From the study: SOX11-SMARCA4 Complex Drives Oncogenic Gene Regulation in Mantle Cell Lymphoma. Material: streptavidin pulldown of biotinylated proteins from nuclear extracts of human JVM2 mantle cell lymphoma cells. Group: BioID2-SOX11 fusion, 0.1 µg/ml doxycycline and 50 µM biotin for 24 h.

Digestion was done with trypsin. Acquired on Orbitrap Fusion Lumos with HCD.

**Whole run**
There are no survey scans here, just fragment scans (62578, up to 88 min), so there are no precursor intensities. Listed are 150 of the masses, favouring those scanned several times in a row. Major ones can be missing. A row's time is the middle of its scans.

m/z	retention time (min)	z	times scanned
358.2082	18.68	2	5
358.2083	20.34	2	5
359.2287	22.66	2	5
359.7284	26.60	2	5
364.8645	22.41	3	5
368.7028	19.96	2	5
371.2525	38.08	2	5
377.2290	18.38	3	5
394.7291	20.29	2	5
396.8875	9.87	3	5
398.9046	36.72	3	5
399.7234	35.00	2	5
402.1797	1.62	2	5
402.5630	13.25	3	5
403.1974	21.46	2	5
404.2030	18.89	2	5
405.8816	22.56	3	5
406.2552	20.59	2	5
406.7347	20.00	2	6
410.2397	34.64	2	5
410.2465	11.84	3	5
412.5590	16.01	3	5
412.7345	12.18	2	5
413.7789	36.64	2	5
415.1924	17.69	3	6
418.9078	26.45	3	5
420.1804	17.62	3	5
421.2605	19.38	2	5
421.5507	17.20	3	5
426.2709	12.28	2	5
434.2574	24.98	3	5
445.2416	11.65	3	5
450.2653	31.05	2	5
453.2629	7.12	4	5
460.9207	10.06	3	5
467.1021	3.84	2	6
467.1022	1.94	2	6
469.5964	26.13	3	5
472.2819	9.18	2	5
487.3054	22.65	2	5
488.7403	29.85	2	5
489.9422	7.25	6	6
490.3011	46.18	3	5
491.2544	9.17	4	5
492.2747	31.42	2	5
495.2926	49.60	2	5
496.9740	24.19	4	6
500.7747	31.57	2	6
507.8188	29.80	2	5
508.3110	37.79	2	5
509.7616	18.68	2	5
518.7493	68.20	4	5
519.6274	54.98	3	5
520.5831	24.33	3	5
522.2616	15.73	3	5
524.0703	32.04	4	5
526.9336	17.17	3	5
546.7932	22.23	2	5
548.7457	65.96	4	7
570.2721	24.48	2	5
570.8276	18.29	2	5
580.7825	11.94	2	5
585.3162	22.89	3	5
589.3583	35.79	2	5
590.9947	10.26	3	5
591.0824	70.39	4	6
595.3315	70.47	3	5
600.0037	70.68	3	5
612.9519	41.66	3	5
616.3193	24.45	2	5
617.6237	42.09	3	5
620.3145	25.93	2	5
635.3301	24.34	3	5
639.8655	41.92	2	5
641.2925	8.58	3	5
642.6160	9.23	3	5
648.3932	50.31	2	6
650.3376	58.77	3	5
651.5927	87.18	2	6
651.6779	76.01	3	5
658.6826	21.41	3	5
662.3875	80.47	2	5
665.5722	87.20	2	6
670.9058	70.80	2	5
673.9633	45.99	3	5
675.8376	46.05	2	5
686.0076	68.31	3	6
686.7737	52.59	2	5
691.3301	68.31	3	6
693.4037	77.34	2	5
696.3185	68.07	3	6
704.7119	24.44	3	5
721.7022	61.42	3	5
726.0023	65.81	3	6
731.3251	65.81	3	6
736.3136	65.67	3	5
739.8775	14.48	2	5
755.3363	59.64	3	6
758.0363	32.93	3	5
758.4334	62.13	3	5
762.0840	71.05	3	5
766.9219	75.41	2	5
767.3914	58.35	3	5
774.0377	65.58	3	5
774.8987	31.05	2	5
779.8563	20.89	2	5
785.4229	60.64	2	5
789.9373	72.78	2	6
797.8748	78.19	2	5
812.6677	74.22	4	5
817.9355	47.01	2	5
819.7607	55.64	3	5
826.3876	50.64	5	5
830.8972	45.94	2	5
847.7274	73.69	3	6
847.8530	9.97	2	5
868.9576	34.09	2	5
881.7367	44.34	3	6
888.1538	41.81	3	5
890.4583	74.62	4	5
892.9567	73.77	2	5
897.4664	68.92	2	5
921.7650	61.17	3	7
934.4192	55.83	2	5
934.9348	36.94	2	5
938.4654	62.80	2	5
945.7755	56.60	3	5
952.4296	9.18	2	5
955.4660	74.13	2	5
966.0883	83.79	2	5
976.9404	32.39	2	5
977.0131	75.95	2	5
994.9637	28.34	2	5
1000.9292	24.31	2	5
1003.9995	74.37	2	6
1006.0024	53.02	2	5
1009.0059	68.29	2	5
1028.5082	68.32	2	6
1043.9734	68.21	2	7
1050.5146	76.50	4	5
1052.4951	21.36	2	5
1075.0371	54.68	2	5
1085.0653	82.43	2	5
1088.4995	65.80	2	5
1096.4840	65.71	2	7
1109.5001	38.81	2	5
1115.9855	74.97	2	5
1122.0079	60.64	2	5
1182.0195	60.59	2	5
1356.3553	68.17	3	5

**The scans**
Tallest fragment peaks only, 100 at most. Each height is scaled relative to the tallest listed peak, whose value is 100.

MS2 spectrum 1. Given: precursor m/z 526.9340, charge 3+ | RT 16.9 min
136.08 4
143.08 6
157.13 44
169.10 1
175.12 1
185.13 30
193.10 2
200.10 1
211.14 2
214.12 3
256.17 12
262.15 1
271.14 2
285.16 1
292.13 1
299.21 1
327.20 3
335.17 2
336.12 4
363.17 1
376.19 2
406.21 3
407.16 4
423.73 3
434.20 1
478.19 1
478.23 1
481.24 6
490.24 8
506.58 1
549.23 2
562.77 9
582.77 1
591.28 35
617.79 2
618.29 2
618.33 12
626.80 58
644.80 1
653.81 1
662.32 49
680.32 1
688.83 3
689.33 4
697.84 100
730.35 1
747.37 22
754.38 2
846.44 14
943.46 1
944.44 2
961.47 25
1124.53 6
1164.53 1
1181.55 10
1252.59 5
What each peak is: 175.12 [y1]; 262.15 [y2]; 376.19 [y3]; 490.24 [y4]; 747.37 [y6]; 846.44 [y7]; 423.73 [y7²⁺]; 481.24 [y8²⁺]; 1124.53 [y9]; 562.77 [y9²⁺]; 1181.55 [y10]; 591.28 [y10²⁺]; 1252.59 [y11]; 626.80 [y11²⁺]; 662.32 [y12²⁺]; 697.84 [y13²⁺]; 754.38 [y14²⁺]; 185.13 [b2]; 256.17 [b3]; 327.20 [b4]; 961.47 [b10]; 730.35 [y6-NH3]; 944.44 [y8-NH3]; 1164.53 [y10-NH3]; 582.77 [y10-NH3²⁺]; 617.79 [y11-H2O²⁺]; 618.29 [y11-NH3²⁺]; 653.81 [y12-NH3²⁺]; 688.83 [y13-H2O²⁺]; 689.33 [y13-NH3²⁺]; 943.46 [b10-H2O]; 157.13 [a2]; 299.21 [a4]; 143.08 [int(AA)]; 200.10 [int(AAG)]; 214.12 [int(AAA)]; 271.14 [int(AAAG)]; 292.13 [int(AGY)]; 336.12 [int(GYD)]; 363.17 [int(AAGY)]; 407.16 [int(AGYD)]; 136.08 [imm(Y)]
Peptide call: ALAAAGYDVEKNNSR - 0.99
From: Histone H1.4 (H1-4, P10412) (or a close relative)

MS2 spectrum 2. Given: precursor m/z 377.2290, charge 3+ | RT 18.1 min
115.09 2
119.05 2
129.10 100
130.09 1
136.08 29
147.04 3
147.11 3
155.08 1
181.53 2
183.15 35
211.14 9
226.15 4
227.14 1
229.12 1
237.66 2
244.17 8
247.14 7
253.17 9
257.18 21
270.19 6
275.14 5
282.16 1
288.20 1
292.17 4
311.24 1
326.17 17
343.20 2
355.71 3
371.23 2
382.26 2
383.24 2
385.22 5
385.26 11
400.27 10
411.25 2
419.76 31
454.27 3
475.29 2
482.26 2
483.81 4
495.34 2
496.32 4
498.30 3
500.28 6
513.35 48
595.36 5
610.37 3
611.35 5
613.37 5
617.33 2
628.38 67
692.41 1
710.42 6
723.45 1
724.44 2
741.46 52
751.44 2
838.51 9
What each peak is: 147.11 [y1]; 244.17 [y2]; 400.27 [y3]; 513.35 [y4]; 257.18 [y4²⁺]; 628.38 [y5]; 741.46 [y6]; 371.23 [y6²⁺]; 838.51 [y7]; 419.76 [y7²⁺]; 483.81 [y8²⁺]; 292.17 [b2]; 617.33 [b5]; 129.10 [y1-H2O]; 130.09 [y1-NH3]; 226.15 [y2-H2O]; 227.14 [y2-NH3]; 382.26 [y3-H2O]; 383.24 [y3-NH3]; 495.34 [y4-H2O]; 496.32 [y4-NH3]; 610.37 [y5-H2O]; 611.35 [y5-NH3]; 723.45 [y6-H2O]; 724.44 [y6-NH3]; 411.25 [y7-NH3²⁺]; 475.29 [y8-NH3²⁺]; 275.14 [b2-NH3]; 183.15 [int(PL-CO)]; 211.14 [int(PL)]; 229.12 [int(LD)]; 270.19 [int(LR)]; 326.17 [int(PLD)]; 385.22 [int(DLR)]; 454.27 [int(KPLD)]; 498.30 [int(LDLR)]; 595.36 [int(PLDLR)]; 692.41 [int(PLDLRP)]; 136.08 [imm(Y)]
Peptide call: YKPLDLRPK - 0.99
From: Large ribosomal subunit protein uL29 (RPL35, P42766)

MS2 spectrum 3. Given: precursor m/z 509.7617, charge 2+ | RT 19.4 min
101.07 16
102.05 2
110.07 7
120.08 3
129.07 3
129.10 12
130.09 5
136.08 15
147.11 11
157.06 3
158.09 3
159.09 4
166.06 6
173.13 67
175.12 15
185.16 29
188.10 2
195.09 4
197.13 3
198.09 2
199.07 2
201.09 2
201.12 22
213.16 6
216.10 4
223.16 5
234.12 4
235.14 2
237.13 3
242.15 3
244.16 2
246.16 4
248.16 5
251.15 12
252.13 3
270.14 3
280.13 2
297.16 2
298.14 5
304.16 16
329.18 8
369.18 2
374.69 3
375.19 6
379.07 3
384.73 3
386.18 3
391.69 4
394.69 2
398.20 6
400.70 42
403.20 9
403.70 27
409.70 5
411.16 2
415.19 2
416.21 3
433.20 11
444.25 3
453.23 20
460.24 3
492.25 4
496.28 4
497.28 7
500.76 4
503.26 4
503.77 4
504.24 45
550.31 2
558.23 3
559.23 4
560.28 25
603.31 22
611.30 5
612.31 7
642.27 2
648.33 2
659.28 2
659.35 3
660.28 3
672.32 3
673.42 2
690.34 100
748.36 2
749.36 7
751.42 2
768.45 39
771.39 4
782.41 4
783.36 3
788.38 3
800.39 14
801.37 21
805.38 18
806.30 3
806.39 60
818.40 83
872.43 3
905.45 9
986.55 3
What each peak is: 175.12 [y1]; 304.16 [y2]; 433.20 [y3]; 504.24 [y4]; 603.31 [y5]; 690.34 [y6]; 818.40 [y7]; 409.70 [y7²⁺]; 201.12 [b2]; 329.18 [b3]; 416.21 [b4]; 158.09 [y1-NH3]; 415.19 [y3-H2O]; 672.32 [y6-H2O]; 800.39 [y7-H2O]; 801.37 [y7-NH3]; 400.70 [y7-H2O²⁺]; 398.20 [b4-H2O]; 497.28 [b5-H2O]; 173.13 [a2]; 500.76 [precursor-H2O²⁺]; 188.10 [int(QS-CO)]; 198.09 [int(QS-H2O)]; 201.09 [int(AE)]; 216.10 [int(QS)]; 242.15 [int(LQ)]; 101.07 [imm(Q)]; 102.05 [imm(E)]
Peptide call: SLQSVAEER - 0.99
From: Large ribosomal subunit protein eL15 (RPL15, P61313)

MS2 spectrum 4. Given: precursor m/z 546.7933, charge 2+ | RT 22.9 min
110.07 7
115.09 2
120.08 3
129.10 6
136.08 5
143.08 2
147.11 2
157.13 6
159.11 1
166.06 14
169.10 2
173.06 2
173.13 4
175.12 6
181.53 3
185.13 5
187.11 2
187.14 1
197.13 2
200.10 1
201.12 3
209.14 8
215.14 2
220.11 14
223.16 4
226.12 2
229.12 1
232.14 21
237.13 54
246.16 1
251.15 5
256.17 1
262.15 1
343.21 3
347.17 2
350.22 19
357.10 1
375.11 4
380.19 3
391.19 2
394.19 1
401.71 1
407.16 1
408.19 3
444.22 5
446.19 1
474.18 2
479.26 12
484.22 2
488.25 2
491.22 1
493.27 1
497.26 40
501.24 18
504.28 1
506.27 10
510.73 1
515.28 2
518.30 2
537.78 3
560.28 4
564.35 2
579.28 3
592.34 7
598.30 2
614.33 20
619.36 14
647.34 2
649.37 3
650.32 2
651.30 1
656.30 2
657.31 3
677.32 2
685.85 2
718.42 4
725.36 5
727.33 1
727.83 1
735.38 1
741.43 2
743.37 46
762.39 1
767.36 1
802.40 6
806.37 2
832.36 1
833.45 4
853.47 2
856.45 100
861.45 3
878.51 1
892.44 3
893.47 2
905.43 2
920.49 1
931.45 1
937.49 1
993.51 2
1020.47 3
What each peak is: 175.12 [y1]; 232.14 [y2]; 347.17 [y3]; 444.22 [y4]; 501.24 [y5]; 614.33 [y6]; 743.37 [y7]; 856.45 [y8]; 993.51 [y9]; 497.26 [y9²⁺]; 237.13 [b2]; 350.22 [b3]; 479.26 [b4]; 592.34 [b5]; 649.37 [b6]; 861.45 [b8]; 484.22 [y5-NH3]; 725.36 [y7-H2O]; 488.25 [y9-H2O²⁺]; 209.14 [a2]; 564.35 [a5]; 833.45 [a8]; 537.78 [precursor-H2O²⁺]; 173.06 [int(DG)]; 223.16 [int(HI-CO)]; 251.15 [int(HI)]; 380.19 [int(HIE)]; 493.27 [int(HIEI)]; 110.07 [imm(H)]
Peptide call: VHIEIGPDGR - 0.99
From: Heterogeneous nuclear ribonucleoprotein H (HNRNPH1, P31943) (or a close relative)

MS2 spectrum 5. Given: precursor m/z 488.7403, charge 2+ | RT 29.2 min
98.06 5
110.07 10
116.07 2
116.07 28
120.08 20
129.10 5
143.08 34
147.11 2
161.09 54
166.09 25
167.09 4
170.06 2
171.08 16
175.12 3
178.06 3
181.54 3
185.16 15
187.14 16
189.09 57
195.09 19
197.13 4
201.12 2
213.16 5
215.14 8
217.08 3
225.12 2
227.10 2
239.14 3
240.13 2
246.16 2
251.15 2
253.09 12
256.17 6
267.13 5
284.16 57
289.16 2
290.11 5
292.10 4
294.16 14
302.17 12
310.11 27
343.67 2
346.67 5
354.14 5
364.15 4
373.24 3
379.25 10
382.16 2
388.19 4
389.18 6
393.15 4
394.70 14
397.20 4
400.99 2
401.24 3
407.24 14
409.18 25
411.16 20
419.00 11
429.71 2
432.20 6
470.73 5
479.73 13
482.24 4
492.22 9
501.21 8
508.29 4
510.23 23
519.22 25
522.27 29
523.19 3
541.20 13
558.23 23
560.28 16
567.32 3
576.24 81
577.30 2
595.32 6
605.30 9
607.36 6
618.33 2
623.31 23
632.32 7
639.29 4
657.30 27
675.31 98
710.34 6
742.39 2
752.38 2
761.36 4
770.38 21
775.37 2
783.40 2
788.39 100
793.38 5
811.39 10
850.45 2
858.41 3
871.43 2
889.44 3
What each peak is: 166.09 [y1]; 267.13 [y2]; 382.16 [y3]; 519.22 [y4]; 576.24 [y5]; 675.31 [y6]; 788.39 [y7]; 394.70 [y7²⁺]; 889.44 [y8]; 189.09 [b2]; 302.17 [b3]; 401.24 [b4]; 595.32 [b6]; 710.34 [b7]; 811.39 [b8]; 364.15 [y3-H2O]; 501.21 [y4-H2O]; 558.23 [y5-H2O]; 657.30 [y6-H2O]; 770.38 [y7-H2O]; 871.43 [y8-H2O]; 171.08 [b2-H2O]; 284.16 [b3-H2O]; 577.30 [b6-H2O]; 289.16 [b6-H2O²⁺]; 346.67 [b7-H2O²⁺]; 793.38 [b8-H2O]; 397.20 [b8-H2O²⁺]; 161.09 [a2]; 373.24 [a4]; 567.32 [a6]; 783.40 [a8]; 479.73 [precursor-H2O²⁺]; 167.09 [int(GH-CO)]; 185.16 [int(LV-CO)]; 187.14 [int(TL-CO)]; 195.09 [int(GH)]; 197.13 [int(TL-H2O)]; 213.16 [int(LV)]; 215.14 [int(TL)]; 217.08 [int(DT)]; 253.09 [int(HD)]; 294.16 [int(VGH)]; 310.11 [int(GHD)]; 354.14 [int(HDT)]; 407.24 [int(LVGH)]; 409.18 [int(VGHD)]; 411.16 [int(GHDT)]; 110.07 [imm(H)]; 120.08 [imm(F)]
Peptide call: STLVGHDTF - 0.99
From: Streptavidin (P22629, Streptomyces avidinii), a common contaminant

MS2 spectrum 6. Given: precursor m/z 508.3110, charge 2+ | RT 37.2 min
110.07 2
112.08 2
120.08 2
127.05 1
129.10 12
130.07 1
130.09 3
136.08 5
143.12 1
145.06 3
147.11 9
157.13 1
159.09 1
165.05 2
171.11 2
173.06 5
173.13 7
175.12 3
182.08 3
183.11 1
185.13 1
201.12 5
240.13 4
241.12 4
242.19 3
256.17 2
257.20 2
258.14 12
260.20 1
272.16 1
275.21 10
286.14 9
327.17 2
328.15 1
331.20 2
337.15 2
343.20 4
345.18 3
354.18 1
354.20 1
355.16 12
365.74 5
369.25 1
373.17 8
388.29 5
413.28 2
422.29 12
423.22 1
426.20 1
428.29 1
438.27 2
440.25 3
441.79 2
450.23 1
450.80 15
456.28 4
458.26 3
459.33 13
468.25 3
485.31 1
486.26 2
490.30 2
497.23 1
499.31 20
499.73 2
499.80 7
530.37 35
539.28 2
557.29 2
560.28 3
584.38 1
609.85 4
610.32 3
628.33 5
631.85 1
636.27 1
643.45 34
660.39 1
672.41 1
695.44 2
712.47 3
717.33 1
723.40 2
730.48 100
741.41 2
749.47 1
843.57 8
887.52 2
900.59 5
What each peak is: 147.11 [y1]; 275.21 [y2]; 388.29 [y3]; 459.33 [y4]; 557.29 [b5]; 628.33 [b6]; 741.41 [b7]; 129.10 [y1-H2O]; 130.09 [y1-NH3]; 257.20 [y2-H2O]; 539.28 [b5-H2O]; 610.32 [b6-H2O]; 723.40 [b7-H2O]; 499.31 [precursor-H2O²⁺]; 499.80 [precursor-NH3²⁺]
Peptide call: LEISNAIKK - 0.98
From: Nuclear body protein SP140-like protein (SP140L, Q9H930)

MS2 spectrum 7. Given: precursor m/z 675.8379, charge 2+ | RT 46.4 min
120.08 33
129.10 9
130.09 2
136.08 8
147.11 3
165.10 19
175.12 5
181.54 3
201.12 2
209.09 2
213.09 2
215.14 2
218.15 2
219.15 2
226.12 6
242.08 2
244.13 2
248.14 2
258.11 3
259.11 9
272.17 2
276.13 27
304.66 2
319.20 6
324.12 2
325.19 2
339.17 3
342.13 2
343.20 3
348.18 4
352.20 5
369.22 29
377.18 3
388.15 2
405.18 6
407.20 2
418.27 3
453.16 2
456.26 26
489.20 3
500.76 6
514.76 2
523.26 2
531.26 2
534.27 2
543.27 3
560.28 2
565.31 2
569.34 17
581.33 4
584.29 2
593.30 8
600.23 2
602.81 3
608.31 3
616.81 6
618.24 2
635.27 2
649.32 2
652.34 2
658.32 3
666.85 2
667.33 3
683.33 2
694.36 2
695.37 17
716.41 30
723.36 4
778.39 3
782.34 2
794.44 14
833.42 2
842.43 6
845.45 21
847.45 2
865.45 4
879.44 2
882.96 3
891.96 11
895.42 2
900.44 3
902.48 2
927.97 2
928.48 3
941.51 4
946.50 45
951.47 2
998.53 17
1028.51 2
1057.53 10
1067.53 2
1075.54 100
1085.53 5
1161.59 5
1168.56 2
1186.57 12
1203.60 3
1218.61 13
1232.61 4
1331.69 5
What each peak is: 175.12 [y1]; 272.17 [y2]; 369.22 [y3]; 456.26 [y4]; 569.34 [y5]; 716.41 [y6]; 845.45 [y7]; 946.50 [y8]; 1075.54 [y9]; 1203.60 [y10]; 276.13 [b2]; 405.18 [b3]; 635.27 [b5]; 782.34 [b6]; 895.42 [b7]; 352.20 [y3-NH3]; 928.48 [y8-H2O]; 1057.53 [y9-H2O]; 1186.57 [y10-NH3]; 593.30 [y10-H2O²⁺]; 259.11 [b2-NH3]; 388.15 [b3-NH3]; 489.20 [b4-NH3]; 618.24 [b5-NH3]; 248.14 [a2]; 377.18 [a3]; 667.33 [precursor-NH3²⁺]; 201.12 [int(LS)]; 258.11 [int(QE)]; 120.08 [imm(F)]
Peptide call: FQETEFLSPPR - 0.99
From: Lamina-associated polypeptide 2, isoform alpha (TMPO, P42166)
Apparently also in the isolation window: DKVAGHSLGYGFVNYVTAK, 3+, precursor 676.02. Ions: 147.11 [y1]; 218.15 [y2]; 244.13 [b2]; 319.20 [y3]; 343.20 [b3]; 418.27 [y4]; 581.33 [y5]; 608.31 [b6]; 695.37 [y6]; 794.44 [y7]; 865.45 [b9]; 941.51 [y8]; 998.53 [y9]; 1028.51 [b10]; 1085.53 [b11]; 1161.59 [y10]; 1218.61 [y11]; 1232.61 [b12]; 1331.69 [y12]

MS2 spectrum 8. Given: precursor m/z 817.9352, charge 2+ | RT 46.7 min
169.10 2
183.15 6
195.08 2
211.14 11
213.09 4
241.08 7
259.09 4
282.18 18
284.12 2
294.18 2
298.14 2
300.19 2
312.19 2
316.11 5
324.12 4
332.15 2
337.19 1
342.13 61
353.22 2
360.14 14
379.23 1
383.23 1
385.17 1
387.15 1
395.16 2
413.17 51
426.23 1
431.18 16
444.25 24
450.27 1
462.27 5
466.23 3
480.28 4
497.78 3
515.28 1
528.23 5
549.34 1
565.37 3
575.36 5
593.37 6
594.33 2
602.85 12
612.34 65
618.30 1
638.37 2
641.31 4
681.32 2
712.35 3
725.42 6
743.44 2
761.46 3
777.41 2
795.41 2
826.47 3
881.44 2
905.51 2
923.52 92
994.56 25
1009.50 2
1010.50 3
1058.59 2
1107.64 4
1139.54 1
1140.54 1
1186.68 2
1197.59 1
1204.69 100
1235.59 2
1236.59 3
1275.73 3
What each peak is: 444.25 [y4]; 515.28 [y5]; 612.34 [y6]; 725.42 [y7]; 826.47 [y8]; 923.52 [y9]; 462.27 [y9²⁺]; 994.56 [y10]; 497.78 [y10²⁺]; 1107.64 [y11]; 1204.69 [y12]; 602.85 [y12²⁺]; 1275.73 [y13]; 638.37 [y13²⁺]; 259.09 [b2]; 360.14 [b3]; 431.18 [b4]; 528.23 [b5]; 641.31 [b6]; 712.35 [b7]; 426.23 [y4-H2O]; 594.33 [y6-H2O]; 905.51 [y9-H2O]; 1186.68 [y12-H2O]; 241.08 [b2-H2O]; 342.13 [b3-H2O]; 413.17 [b4-H2O]; 332.15 [a3]; 169.10 [int(AP)]; 183.15 [int(PL-CO)]; 211.14 [int(PL)]; 282.18 [int(APL)]; 294.18 [int(PTI-H2O)]; 298.14 [int(PAE)]; 312.19 [int(PTI)]; 337.19 [int(PAPA)]; 353.22 [int(APLA)]; 379.23 [int(PLAP)]; 383.23 [int(TAPL)]; 466.23 [int(PAPAE)]; 480.28 [int(PLAPT)]; 593.37 [int(PLAPTI)]
Peptide call: [+42.0106]-SETAPLAPTIPAPAEK - 0.99
From: Histone H1.3 (H1-3, P16402)
Apparently also in the isolation window: VPASPTLSSSAESPEGASLYDEVR, 3+, precursor 817.06. Ions: 681.32 [y5]; 881.44 [y7]; 1009.50 [y9]; 1235.59 [y11]

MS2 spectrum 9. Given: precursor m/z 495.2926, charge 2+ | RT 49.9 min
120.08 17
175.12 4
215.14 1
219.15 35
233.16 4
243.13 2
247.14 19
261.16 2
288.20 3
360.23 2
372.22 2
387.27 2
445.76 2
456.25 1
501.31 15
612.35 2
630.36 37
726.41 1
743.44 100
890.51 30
What each peak is: 175.12 [y1]; 288.20 [y2]; 387.27 [y3]; 501.31 [y4]; 630.36 [y5]; 743.44 [y6]; 372.22 [y6²⁺]; 890.51 [y7]; 445.76 [y7²⁺]; 247.14 [b2]; 360.23 [b3]; 612.35 [y5-H2O]; 726.41 [y6-NH3]; 219.15 [a2]; 215.14 [int(LE-CO)]; 233.16 [int(FL-CO)]; 243.13 [int(LE)]; 261.16 [int(FL)]; 456.25 [int(LENV)]; 120.08 [imm(F)]
Peptide call: VFLENVIR - 0.99
From: Histone H4 (H4C1, P62805)

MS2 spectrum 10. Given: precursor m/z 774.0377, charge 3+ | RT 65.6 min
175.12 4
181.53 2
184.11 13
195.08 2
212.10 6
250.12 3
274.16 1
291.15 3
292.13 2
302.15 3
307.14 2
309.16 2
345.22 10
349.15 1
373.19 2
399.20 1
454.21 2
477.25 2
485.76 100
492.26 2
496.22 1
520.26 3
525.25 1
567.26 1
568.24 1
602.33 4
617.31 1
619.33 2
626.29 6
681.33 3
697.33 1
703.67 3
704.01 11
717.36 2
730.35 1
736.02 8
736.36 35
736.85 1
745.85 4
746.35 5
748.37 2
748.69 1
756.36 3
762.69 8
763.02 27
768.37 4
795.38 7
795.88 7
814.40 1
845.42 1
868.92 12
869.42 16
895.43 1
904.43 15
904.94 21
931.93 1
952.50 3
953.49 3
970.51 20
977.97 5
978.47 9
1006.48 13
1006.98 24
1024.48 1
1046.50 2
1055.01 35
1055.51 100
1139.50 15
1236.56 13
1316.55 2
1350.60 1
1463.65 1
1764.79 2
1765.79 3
What each peak is: 175.12 [y1]; 345.22 [y3]; 602.33 [y6]; 717.36 [y7]; 970.51 [y9]; 485.76 [y9²⁺]; 681.33 [y12²⁺]; 745.85 [y13²⁺]; 795.38 [y14²⁺]; 868.92 [y15²⁺]; 904.43 [y16²⁺]; 977.97 [y17²⁺]; 1006.48 [y18²⁺]; 1055.01 [y19²⁺]; 703.67 [y19³⁺]; 736.02 [y20³⁺]; 212.10 [b2]; 309.16 [b3]; 1350.60 [b12]; 952.50 [y9-H2O]; 953.49 [y9-NH3]; 477.25 [y9-NH3²⁺]; 736.85 [y13-H2O²⁺]; 895.43 [y16-H2O²⁺]; 1046.50 [y19-NH3²⁺]; 195.08 [b2-NH3]; 291.15 [b3-H2O]; 292.13 [b3-NH3]; 349.15 [b4-NH3]; 496.22 [b5-NH3]; 567.26 [b6-NH3]; 184.11 [a2]; 768.37 [precursor-NH3³⁺]; 302.15 [int(PGF)]; 373.19 [int(PGFA)]; 399.20 [int(PPGF)]; 520.26 [int(PGFAF)]; 617.31 [int(PPGFAF)]; 619.33 [int(PGFAFV)]; 626.29 [int(PRDAAD)]; 746.35 [y13²⁺ isotope]; 795.88 [y14²⁺ isotope]; 869.42 [y15²⁺ isotope]; 904.94 [y16²⁺ isotope]; 978.47 [y17²⁺ isotope]; 1006.98 [y18²⁺ isotope]
Peptide call: NPPGFAFVEFEDPRDAADAVR - 0.99
From: Serine/arginine-rich splicing factor 3 (SRSF3, P84103)

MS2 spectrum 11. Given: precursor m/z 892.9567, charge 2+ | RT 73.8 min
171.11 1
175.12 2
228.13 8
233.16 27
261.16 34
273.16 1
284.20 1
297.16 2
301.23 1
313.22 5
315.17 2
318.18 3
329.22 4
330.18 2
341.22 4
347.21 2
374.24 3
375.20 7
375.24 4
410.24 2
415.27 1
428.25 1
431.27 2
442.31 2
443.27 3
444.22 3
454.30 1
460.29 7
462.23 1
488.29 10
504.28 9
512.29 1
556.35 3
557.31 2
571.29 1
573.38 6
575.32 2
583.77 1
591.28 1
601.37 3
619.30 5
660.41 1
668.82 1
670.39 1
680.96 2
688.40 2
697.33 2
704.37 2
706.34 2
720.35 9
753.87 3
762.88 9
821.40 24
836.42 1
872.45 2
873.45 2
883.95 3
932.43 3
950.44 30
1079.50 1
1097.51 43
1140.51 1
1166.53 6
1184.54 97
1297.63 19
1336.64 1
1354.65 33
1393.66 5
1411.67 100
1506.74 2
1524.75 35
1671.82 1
What each peak is: 175.12 [y1]; 375.24 [y3]; 504.28 [y4]; 619.30 [y5]; 720.35 [y6]; 821.40 [y7]; 950.44 [y8]; 1097.51 [y9]; 1184.54 [y10]; 1297.63 [y11]; 1354.65 [y12]; 1411.67 [y13]; 706.34 [y13²⁺]; 1524.75 [y14]; 762.88 [y14²⁺]; 1671.82 [y15]; 836.42 [y15²⁺]; 261.16 [b2]; 374.24 [b3]; 431.27 [b4]; 488.29 [b5]; 601.37 [b6]; 688.40 [b7]; 932.43 [y8-H2O]; 1079.50 [y9-H2O]; 1166.53 [y10-H2O]; 583.77 [y10-H2O²⁺]; 1336.64 [y12-H2O]; 668.82 [y12-H2O²⁺]; 1393.66 [y13-H2O]; 697.33 [y13-H2O²⁺]; 1506.74 [y14-H2O]; 753.87 [y14-H2O²⁺]; 670.39 [b7-H2O]; 233.16 [a2]; 460.29 [a5]; 573.38 [a6]; 660.41 [a7]; 883.95 [precursor-H2O²⁺]; 171.11 [int(IG)]; 228.13 [int(IGG)]; 315.17 [int(GGLS)]; 318.18 [int(FIG)]; 341.22 [int(IGGL)]; 375.20 [int(FIGG)]
Peptide call: LFIGGLSFETTDESLR - 0.99
From: Heterogeneous nuclear ribonucleoprotein A1 (HNRNPA1, P09651) (or a close relative)

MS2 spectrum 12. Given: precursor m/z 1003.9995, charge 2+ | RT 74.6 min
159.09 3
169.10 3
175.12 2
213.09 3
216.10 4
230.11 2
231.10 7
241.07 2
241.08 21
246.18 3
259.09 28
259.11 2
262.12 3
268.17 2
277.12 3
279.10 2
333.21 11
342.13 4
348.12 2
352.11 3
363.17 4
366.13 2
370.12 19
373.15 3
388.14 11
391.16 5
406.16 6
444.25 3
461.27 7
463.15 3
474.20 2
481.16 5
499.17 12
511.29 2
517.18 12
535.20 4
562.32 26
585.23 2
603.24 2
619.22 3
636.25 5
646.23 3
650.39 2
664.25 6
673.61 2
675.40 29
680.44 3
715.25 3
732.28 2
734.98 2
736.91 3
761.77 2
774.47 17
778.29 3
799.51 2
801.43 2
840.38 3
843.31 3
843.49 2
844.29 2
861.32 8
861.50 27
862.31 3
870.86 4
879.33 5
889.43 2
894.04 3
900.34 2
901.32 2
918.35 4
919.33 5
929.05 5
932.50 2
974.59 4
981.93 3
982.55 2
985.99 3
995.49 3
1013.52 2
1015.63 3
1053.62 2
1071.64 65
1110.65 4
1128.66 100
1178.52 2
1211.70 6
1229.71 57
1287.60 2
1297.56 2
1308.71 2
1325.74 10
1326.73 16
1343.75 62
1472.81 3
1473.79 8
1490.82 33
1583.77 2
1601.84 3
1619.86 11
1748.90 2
What each peak is: 246.18 [y2]; 333.21 [y3]; 461.27 [y4]; 562.32 [y5]; 675.40 [y6]; 774.47 [y7]; 861.50 [y8]; 974.59 [y9]; 1071.64 [y10]; 1128.66 [y11]; 1229.71 [y12]; 1343.75 [y13]; 1490.82 [y14]; 1619.86 [y15]; 1748.90 [y16]; 259.09 [b2]; 388.14 [b3]; 517.18 [b4]; 664.25 [b5]; 778.29 [b6]; 879.33 [b7]; 444.25 [y4-NH3]; 843.49 [y8-H2O]; 1053.62 [y10-H2O]; 1110.65 [y11-H2O]; 1211.70 [y12-H2O]; 1325.74 [y13-H2O]; 1326.73 [y13-NH3]; 1472.81 [y14-H2O]; 1473.79 [y14-NH3]; 736.91 [y14-H2O²⁺]; 1601.84 [y15-H2O]; 801.43 [y15-H2O²⁺]; 241.08 [b2-H2O]; 370.12 [b3-H2O]; 499.17 [b4-H2O]; 646.23 [b5-H2O]; 861.32 [b7-H2O]; 862.31 [b7-NH3]; 918.35 [b8-H2O]; 919.33 [b8-NH3]; 231.10 [a2]; 636.25 [a5]; 995.49 [precursor-NH3²⁺]; 216.10 [int(NT)]; 230.11 [int(TQ)]; 259.11 [int(EF-H2O)]; 262.12 [int(FN)]; 268.17 [int(GPL)]; 277.12 [int(EF)]; 363.17 [int(FNT)]; 373.15 [int(EFN-H2O)]; 391.16 [int(EFN)]; 406.16 [int(EEF)]; 535.20 [int(EEEF)]
Peptide call: EEEEFNTGPLSVLTQSVK - 0.99
From: Small nuclear ribonucleoprotein Sm D2 (SNRPD2, P62316)

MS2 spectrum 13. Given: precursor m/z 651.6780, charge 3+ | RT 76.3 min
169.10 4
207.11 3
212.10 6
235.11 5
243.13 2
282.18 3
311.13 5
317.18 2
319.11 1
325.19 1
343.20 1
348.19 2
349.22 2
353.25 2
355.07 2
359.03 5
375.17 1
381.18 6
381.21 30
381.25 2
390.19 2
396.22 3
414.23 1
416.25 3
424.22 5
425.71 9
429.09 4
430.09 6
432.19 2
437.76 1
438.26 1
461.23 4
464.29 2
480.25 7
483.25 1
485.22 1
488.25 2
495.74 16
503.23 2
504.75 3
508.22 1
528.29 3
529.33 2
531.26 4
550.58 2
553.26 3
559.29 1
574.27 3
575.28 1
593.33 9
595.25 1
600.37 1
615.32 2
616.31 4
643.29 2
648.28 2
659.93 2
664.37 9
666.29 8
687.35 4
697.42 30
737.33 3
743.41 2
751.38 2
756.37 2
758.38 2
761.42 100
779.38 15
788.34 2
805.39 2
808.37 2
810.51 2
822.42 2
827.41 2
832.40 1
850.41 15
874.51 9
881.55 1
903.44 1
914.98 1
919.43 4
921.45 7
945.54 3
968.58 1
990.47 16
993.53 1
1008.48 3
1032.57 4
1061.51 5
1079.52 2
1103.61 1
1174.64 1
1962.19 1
What each peak is: 381.18 [y3]; 480.25 [y4]; 593.33 [y5]; 664.37 [y6]; 761.42 [y7]; 381.21 [y7²⁺]; 874.51 [y8]; 437.76 [y8²⁺]; 945.54 [y9]; 1032.57 [y10]; 1103.61 [y11]; 1174.64 [y12]; 235.11 [b2]; 348.19 [b3]; 508.22 [b4]; 595.25 [b5]; 666.29 [b6]; 779.38 [b7]; 850.41 [b8]; 921.45 [b9]; 1008.48 [b10]; 1079.52 [b11]; 317.18 [y3-CH4SO]; 416.25 [y4-CH4SO]; 529.33 [y5-CH4SO]; 600.37 [y6-CH4SO]; 697.42 [y7-CH4SO]; 743.41 [y7-H2O]; 349.22 [y7-CH4SO²⁺]; 810.51 [y8-CH4SO]; 881.55 [y9-CH4SO]; 968.58 [y10-CH4SO]; 648.28 [b6-H2O]; 832.40 [b8-H2O]; 903.44 [b9-H2O]; 990.47 [b10-H2O]; 1061.51 [b11-H2O]; 207.11 [a2]; 751.38 [a7]; 822.42 [a8]; 169.10 [int(PA)]; 282.18 [int(ALP)]; 319.11 [int(C[+57.0215]SA)]; 343.20 [int(SALA)]; 381.25 [int(PALV)]; 432.19 [int(AIC[+57.0215]S)]; 528.29 [int(PALVM[+15.9949])]; 615.32 [int(PALVM[+15.9949]S)]; 438.26 [y8²⁺ isotope]
Peptide call: YAIC[+57.0215]SALAASALPALVM[+15.9949]SK - 0.99
From: Large ribosomal subunit protein uL4 (RPL4, P36578)

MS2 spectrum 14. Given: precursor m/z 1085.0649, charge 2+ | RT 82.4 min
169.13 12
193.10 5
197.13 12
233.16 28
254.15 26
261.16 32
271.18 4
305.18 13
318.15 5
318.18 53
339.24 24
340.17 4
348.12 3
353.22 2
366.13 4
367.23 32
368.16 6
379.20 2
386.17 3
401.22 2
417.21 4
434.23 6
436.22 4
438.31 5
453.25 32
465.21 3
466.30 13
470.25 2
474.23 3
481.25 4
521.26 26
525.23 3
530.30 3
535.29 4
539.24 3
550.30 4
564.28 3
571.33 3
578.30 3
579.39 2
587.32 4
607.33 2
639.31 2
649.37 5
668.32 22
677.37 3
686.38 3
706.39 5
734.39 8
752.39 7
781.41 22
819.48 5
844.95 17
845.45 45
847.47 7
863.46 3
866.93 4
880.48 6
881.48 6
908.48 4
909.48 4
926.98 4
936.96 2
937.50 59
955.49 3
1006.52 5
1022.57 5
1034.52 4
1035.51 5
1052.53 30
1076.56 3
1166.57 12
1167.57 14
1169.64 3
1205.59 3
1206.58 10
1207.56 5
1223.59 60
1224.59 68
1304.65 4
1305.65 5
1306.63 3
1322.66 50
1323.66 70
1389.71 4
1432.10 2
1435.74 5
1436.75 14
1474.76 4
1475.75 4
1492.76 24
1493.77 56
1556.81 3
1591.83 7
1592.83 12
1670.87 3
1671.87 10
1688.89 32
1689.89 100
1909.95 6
What each peak is: 305.18 [y3]; 434.23 [y4]; 521.26 [y5]; 668.32 [y6]; 781.41 [y7]; 880.48 [y8]; 937.50 [y9]; 1052.53 [y10]; 1166.57 [y11]; 1223.59 [y12]; 1322.66 [y13]; 1435.74 [y14]; 1492.76 [y15]; 1591.83 [y16]; 1688.89 [y17]; 844.95 [y17²⁺]; 261.16 [b2]; 318.18 [b3]; 481.25 [b4]; 578.30 [b5]; 677.37 [b6]; 734.39 [b7]; 847.47 [b8]; 1034.52 [y10-H2O]; 1205.59 [y12-H2O]; 1304.65 [y13-H2O]; 1474.76 [y15-H2O]; 1475.75 [y15-NH3]; 1670.87 [y17-H2O]; 233.16 [a2]; 453.25 [a4]; 550.30 [a5]; 649.37 [a6]; 706.39 [a7]; 819.48 [a8]; 1076.56 [precursor-NH3²⁺]; 169.13 [int(PV-CO)]; 197.13 [int(PV)]; 254.15 [int(PVG)]; 318.15 [int(GYP)]; 367.23 [int(PVGI)]; 368.16 [int(FGY)]; 386.17 [int(VGNN[+0.9840])]; 417.21 [int(GYPV)]; 465.21 [int(FGYP)]; 466.30 [int(PVGIV)]; 881.48 [y8 isotope]; 1035.51 [y10-H2O isotope]; 1167.57 [y11 isotope]; 1224.59 [y12 isotope]; 1305.65 [y13-H2O isotope]; 1323.66 [y13 isotope]; 1592.83 [y16 isotope]
Peptide call: IFGYPVGIVGNN[+0.9840]GVLFSESAK - 0.99
From: Methylcrotonoyl-CoA carboxylase beta chain, mitochondrial (MCCC2, Q9HCC0)

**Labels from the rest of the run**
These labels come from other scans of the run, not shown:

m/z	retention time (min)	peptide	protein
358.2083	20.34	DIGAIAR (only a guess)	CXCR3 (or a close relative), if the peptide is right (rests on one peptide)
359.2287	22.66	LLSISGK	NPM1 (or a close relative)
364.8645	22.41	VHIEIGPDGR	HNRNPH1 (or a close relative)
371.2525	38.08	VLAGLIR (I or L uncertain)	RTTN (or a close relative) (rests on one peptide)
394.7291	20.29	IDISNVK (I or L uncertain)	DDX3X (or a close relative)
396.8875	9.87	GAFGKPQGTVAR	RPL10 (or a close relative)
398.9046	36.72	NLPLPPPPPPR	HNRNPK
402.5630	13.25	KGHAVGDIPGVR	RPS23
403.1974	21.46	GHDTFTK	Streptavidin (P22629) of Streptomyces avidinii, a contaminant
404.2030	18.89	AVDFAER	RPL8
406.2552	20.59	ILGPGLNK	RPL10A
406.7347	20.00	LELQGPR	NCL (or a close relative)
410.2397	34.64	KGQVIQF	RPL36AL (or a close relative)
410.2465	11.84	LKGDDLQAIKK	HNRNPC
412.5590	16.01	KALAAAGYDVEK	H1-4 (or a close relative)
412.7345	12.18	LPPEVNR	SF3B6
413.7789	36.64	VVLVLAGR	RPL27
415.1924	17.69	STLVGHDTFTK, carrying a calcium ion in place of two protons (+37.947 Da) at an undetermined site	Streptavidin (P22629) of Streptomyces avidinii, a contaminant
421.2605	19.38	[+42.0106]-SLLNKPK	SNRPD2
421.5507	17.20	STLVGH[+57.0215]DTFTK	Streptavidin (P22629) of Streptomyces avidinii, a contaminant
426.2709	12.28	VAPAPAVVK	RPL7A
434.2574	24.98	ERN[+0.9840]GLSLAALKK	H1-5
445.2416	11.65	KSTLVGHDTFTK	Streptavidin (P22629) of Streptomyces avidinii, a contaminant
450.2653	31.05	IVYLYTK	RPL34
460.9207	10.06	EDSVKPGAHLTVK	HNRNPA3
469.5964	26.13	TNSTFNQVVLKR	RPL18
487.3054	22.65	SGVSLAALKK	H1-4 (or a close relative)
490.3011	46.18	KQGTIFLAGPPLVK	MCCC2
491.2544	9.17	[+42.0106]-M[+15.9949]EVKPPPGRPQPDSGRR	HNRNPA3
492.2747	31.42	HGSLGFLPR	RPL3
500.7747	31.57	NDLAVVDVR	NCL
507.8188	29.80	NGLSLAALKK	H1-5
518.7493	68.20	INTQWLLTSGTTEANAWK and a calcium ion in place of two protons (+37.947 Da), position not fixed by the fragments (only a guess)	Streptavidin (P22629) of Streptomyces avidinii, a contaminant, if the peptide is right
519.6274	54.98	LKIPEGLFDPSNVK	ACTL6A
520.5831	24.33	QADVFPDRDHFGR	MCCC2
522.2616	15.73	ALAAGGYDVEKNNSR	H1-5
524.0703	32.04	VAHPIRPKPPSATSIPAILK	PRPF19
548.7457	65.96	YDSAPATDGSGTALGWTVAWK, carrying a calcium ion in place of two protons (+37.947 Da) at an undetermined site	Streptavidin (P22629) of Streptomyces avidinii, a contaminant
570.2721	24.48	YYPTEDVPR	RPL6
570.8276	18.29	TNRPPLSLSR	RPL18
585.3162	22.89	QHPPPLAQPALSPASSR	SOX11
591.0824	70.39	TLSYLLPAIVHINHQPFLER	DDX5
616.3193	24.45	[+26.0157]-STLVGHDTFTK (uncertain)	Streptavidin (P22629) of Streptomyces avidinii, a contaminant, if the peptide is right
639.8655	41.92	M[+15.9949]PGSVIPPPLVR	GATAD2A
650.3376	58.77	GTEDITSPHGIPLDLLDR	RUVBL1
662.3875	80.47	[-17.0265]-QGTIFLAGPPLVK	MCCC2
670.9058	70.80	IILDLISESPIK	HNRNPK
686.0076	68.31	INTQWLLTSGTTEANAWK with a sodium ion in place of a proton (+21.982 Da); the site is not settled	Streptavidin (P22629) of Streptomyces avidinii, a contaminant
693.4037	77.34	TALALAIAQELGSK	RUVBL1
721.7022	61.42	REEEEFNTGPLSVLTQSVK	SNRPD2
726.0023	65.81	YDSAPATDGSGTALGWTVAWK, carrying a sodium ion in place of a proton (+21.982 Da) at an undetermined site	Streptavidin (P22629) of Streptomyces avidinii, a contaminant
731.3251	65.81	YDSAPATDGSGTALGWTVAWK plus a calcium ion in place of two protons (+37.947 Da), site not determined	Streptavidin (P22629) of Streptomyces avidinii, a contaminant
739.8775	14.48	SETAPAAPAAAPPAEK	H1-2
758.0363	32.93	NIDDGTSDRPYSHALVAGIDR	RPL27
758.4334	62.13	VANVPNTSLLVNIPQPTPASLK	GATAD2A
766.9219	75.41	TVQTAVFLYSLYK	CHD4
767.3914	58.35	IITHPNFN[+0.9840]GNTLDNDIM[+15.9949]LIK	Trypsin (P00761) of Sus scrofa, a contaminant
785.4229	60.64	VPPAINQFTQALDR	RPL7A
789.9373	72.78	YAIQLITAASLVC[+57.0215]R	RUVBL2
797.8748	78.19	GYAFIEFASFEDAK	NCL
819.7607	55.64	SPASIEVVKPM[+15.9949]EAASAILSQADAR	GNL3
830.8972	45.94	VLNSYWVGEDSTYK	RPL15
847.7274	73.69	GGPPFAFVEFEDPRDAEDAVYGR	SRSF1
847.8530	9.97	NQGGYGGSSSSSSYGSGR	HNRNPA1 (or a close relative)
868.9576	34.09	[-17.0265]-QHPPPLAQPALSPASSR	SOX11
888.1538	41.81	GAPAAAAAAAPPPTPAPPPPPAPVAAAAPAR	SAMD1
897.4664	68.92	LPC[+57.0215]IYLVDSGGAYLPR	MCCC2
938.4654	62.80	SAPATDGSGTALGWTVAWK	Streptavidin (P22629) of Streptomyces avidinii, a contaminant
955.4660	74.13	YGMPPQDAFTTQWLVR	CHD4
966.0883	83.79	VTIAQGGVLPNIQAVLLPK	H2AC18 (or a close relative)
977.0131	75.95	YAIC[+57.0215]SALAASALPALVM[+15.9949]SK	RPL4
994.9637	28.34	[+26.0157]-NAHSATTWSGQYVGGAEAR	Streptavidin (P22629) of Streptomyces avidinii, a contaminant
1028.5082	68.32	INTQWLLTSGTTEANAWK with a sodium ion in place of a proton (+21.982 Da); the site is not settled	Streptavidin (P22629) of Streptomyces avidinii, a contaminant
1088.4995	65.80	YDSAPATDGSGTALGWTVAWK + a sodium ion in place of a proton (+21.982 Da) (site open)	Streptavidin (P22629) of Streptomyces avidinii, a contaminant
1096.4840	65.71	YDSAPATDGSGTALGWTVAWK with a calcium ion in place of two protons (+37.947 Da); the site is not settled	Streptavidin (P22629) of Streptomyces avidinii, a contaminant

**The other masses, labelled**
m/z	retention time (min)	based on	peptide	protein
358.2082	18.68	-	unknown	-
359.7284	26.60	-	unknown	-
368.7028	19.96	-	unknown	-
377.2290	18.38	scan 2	YKPLDLRPK	RPL35
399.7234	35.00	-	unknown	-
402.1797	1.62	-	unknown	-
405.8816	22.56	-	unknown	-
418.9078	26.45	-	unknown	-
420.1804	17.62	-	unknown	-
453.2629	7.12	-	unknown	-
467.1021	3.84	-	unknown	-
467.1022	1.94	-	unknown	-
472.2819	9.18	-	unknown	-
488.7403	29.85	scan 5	STLVGHDTF	Streptavidin (P22629) of Streptomyces avidinii, a contaminant
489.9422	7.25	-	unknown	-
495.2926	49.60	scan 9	VFLENVIR	H4C1
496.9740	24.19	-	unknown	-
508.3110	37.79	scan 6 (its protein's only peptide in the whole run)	LEISNAIKK	SP140L (rests on one peptide)
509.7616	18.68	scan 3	SLQSVAEER	RPL15
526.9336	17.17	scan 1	ALAAAGYDVEKNNSR	H1-4 (or a close relative)
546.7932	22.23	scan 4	VHIEIGPDGR	HNRNPH1 (or a close relative)
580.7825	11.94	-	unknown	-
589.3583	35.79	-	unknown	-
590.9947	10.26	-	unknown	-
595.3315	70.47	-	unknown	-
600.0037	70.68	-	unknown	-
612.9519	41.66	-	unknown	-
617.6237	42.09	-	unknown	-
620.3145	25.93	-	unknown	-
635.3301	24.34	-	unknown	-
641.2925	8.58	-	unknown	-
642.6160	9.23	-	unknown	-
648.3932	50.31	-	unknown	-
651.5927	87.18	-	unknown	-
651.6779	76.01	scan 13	YAIC[+57.0215]SALAASALPALVM[+15.9949]SK	RPL4
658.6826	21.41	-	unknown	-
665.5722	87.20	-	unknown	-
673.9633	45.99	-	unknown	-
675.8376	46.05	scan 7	FQETEFLSPPR	TMPO
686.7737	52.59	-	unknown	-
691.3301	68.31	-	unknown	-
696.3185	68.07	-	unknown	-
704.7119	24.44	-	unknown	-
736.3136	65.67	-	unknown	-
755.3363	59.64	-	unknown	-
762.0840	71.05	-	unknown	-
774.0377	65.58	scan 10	NPPGFAFVEFEDPRDAADAVR	SRSF3
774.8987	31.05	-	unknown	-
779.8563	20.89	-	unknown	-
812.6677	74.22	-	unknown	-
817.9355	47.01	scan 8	[+42.0106]-SETAPLAPTIPAPAEK	H1-3
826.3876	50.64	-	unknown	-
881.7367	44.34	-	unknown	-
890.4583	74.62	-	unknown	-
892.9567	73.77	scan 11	LFIGGLSFETTDESLR	HNRNPA1 (or a close relative)
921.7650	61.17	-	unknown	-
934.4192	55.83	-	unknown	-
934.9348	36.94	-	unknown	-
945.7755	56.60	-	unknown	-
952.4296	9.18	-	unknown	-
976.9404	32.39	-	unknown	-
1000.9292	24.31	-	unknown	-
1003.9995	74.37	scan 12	EEEEFNTGPLSVLTQSVK	SNRPD2
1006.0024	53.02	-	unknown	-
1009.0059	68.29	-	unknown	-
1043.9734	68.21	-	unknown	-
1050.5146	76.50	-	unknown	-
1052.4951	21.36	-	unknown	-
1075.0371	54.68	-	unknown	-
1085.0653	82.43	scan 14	IFGYPVGIVGNN[+0.9840]GVLFSESAK	MCCC2
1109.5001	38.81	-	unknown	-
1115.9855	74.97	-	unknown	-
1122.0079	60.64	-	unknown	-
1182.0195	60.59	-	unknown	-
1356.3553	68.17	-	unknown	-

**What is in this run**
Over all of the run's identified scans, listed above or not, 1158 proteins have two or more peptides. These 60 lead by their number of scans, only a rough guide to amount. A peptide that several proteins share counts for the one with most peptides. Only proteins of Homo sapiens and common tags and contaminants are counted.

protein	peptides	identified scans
Streptavidin (P22629, Streptomyces avidinii), a common contaminant	68	1856
Histone H4 (H4C1, P62805)	29	317
Histone H2B type 1-D (H2BC5, P58876)	21	310
Methylcrotonoyl-CoA carboxylase beta chain, mitochondrial (MCCC2, Q9HCC0)	40	221
Chromodomain-helicase-DNA-binding protein 4 (CHD4, Q14839)	78	200
Histone H1.4 (H1-4, P10412)	24	189
Structural maintenance of chromosomes flexible hinge domain-containing protein 1 (SMCHD1, A6NHR9)	87	179
Histone H2A type 2-A (H2AC18, Q6FI13) (or a close relative)	19	174
Histone H3.1 (H3C1, P68431)	18	173
Large ribosomal subunit protein uL4 (RPL4, P36578)	40	169
Nuclear mitotic apparatus protein 1 (NUMA1, Q14980)	89	156
Methylcrotonoyl-CoA carboxylase subunit alpha, mitochondrial (MCCC1, Q96RQ3)	37	155
Vimentin (VIM, P08670)	49	154
Probable ATP-dependent RNA helicase DDX5 (DDX5, P17844)	45	147
Histone H1.5 (H1-5, P16401)	17	147
Host cell factor 1 (HCFC1, P51610)	50	143
Heterogeneous nuclear ribonucleoprotein A1 (HNRNPA1, P09651)	31	142
SWI/SNF complex subunit SMARCC2 (SMARCC2, Q8TAQ2)	45	140
Nucleophosmin (NPM1, P06748)	24	140
Nucleolin (NCL, P19338)	39	133
SWI/SNF-related matrix-associated actin-dependent regulator of chromatin subfamily A member 5 (SMARCA5, O60264)	53	131
SWI/SNF-related matrix-associated actin-dependent regulator of chromatin subfamily A member 4 (SMARCA4, P51532)	57	129
Heterogeneous nuclear ribonucleoproteins A2/B1 (HNRNPA2B1, P22626)	26	129
Large ribosomal subunit protein eL8 (RPL7A, P62424)	24	129
Splicing factor 3B subunit 1 (SF3B1, O75533)	57	126
Heterogeneous nuclear ribonucleoprotein K (HNRNPK, P61978)	26	123
Heterogeneous nuclear ribonucleoprotein A3 (HNRNPA3, P51991)	31	122
RuvB-like 1 (RUVBL1, Q9Y265)	31	119
Transcription factor SOX-11 (SOX11, P35716)	17	118
Pre-mRNA-processing-splicing factor 8 (PRPF8, Q6P2Q9)	73	117
Large ribosomal subunit protein uL30 (RPL7, P18124)	25	111
116 kDa U5 small nuclear ribonucleoprotein component (EFTUD2, Q15029)	48	110
Lamina-associated polypeptide 2, isoform alpha (TMPO, P42166)	39	107
Metastasis-associated protein MTA2 (MTA2, O94776)	30	106
ATP-dependent RNA helicase A (DHX9, Q08211)	48	105
Heat shock cognate 71 kDa protein (HSPA8, P11142)	32	105
Poly [ADP-ribose] polymerase 1 (PARP1, P09874)	46	104
RuvB-like 2 (RUVBL2, Q9Y230)	31	102
Telomere-associated protein RIF1 (RIF1, Q5UIP0)	62	101
Splicing factor 3B subunit 2 (SF3B2, Q13435)	37	96
Heterogeneous nuclear ribonucleoproteins C1/C2 (HNRNPC, P07910)	21	96
AT-rich interactive domain-containing protein 1A (ARID1A, O14497)	41	95
Actin, cytoplasmic 1 (ACTB, P60709)	23	94
Splicing factor 3B subunit 3 (SF3B3, Q15393)	39	91
Integrator complex subunit 1 (INTS1, Q8N201)	52	90
Heterogeneous nuclear ribonucleoprotein U (HNRNPU, Q00839)	36	90
Ubiquitin-ribosomal protein eS31 fusion protein (RPS27A, P62979)	15	90
Interleukin enhancer-binding factor 3 (ILF3, Q12906)	33	89
ATP-dependent RNA helicase DHX15 (DHX15, O43143)	34	86
Myb-binding protein 1A (MYBBP1A, Q9BQG0)	47	84
Cell division cycle 5-like protein (CDC5L, Q99459)	40	84
Actin-like protein 6A (ACTL6A, O96019)	19	84
Transformation/transcription domain-associated protein (TRRAP, Q9Y4A5)	70	83
Splicing factor 3A subunit 1 (SF3A1, Q15459)	36	83
Splicing factor, proline- and glutamine-rich (SFPQ, P23246)	29	83
Heterogeneous nuclear ribonucleoprotein H (HNRNPH1, P31943)	18	83
Large ribosomal subunit protein uL1 (RPL10A, P62906)	13	82
Large ribosomal subunit protein uL2 (RPL8, P62917)	17	80
Metastasis-associated protein MTA1 (MTA1, Q13330)	34	79
Heterogeneous nuclear ribonucleoprotein L (HNRNPL, P14866)	25	78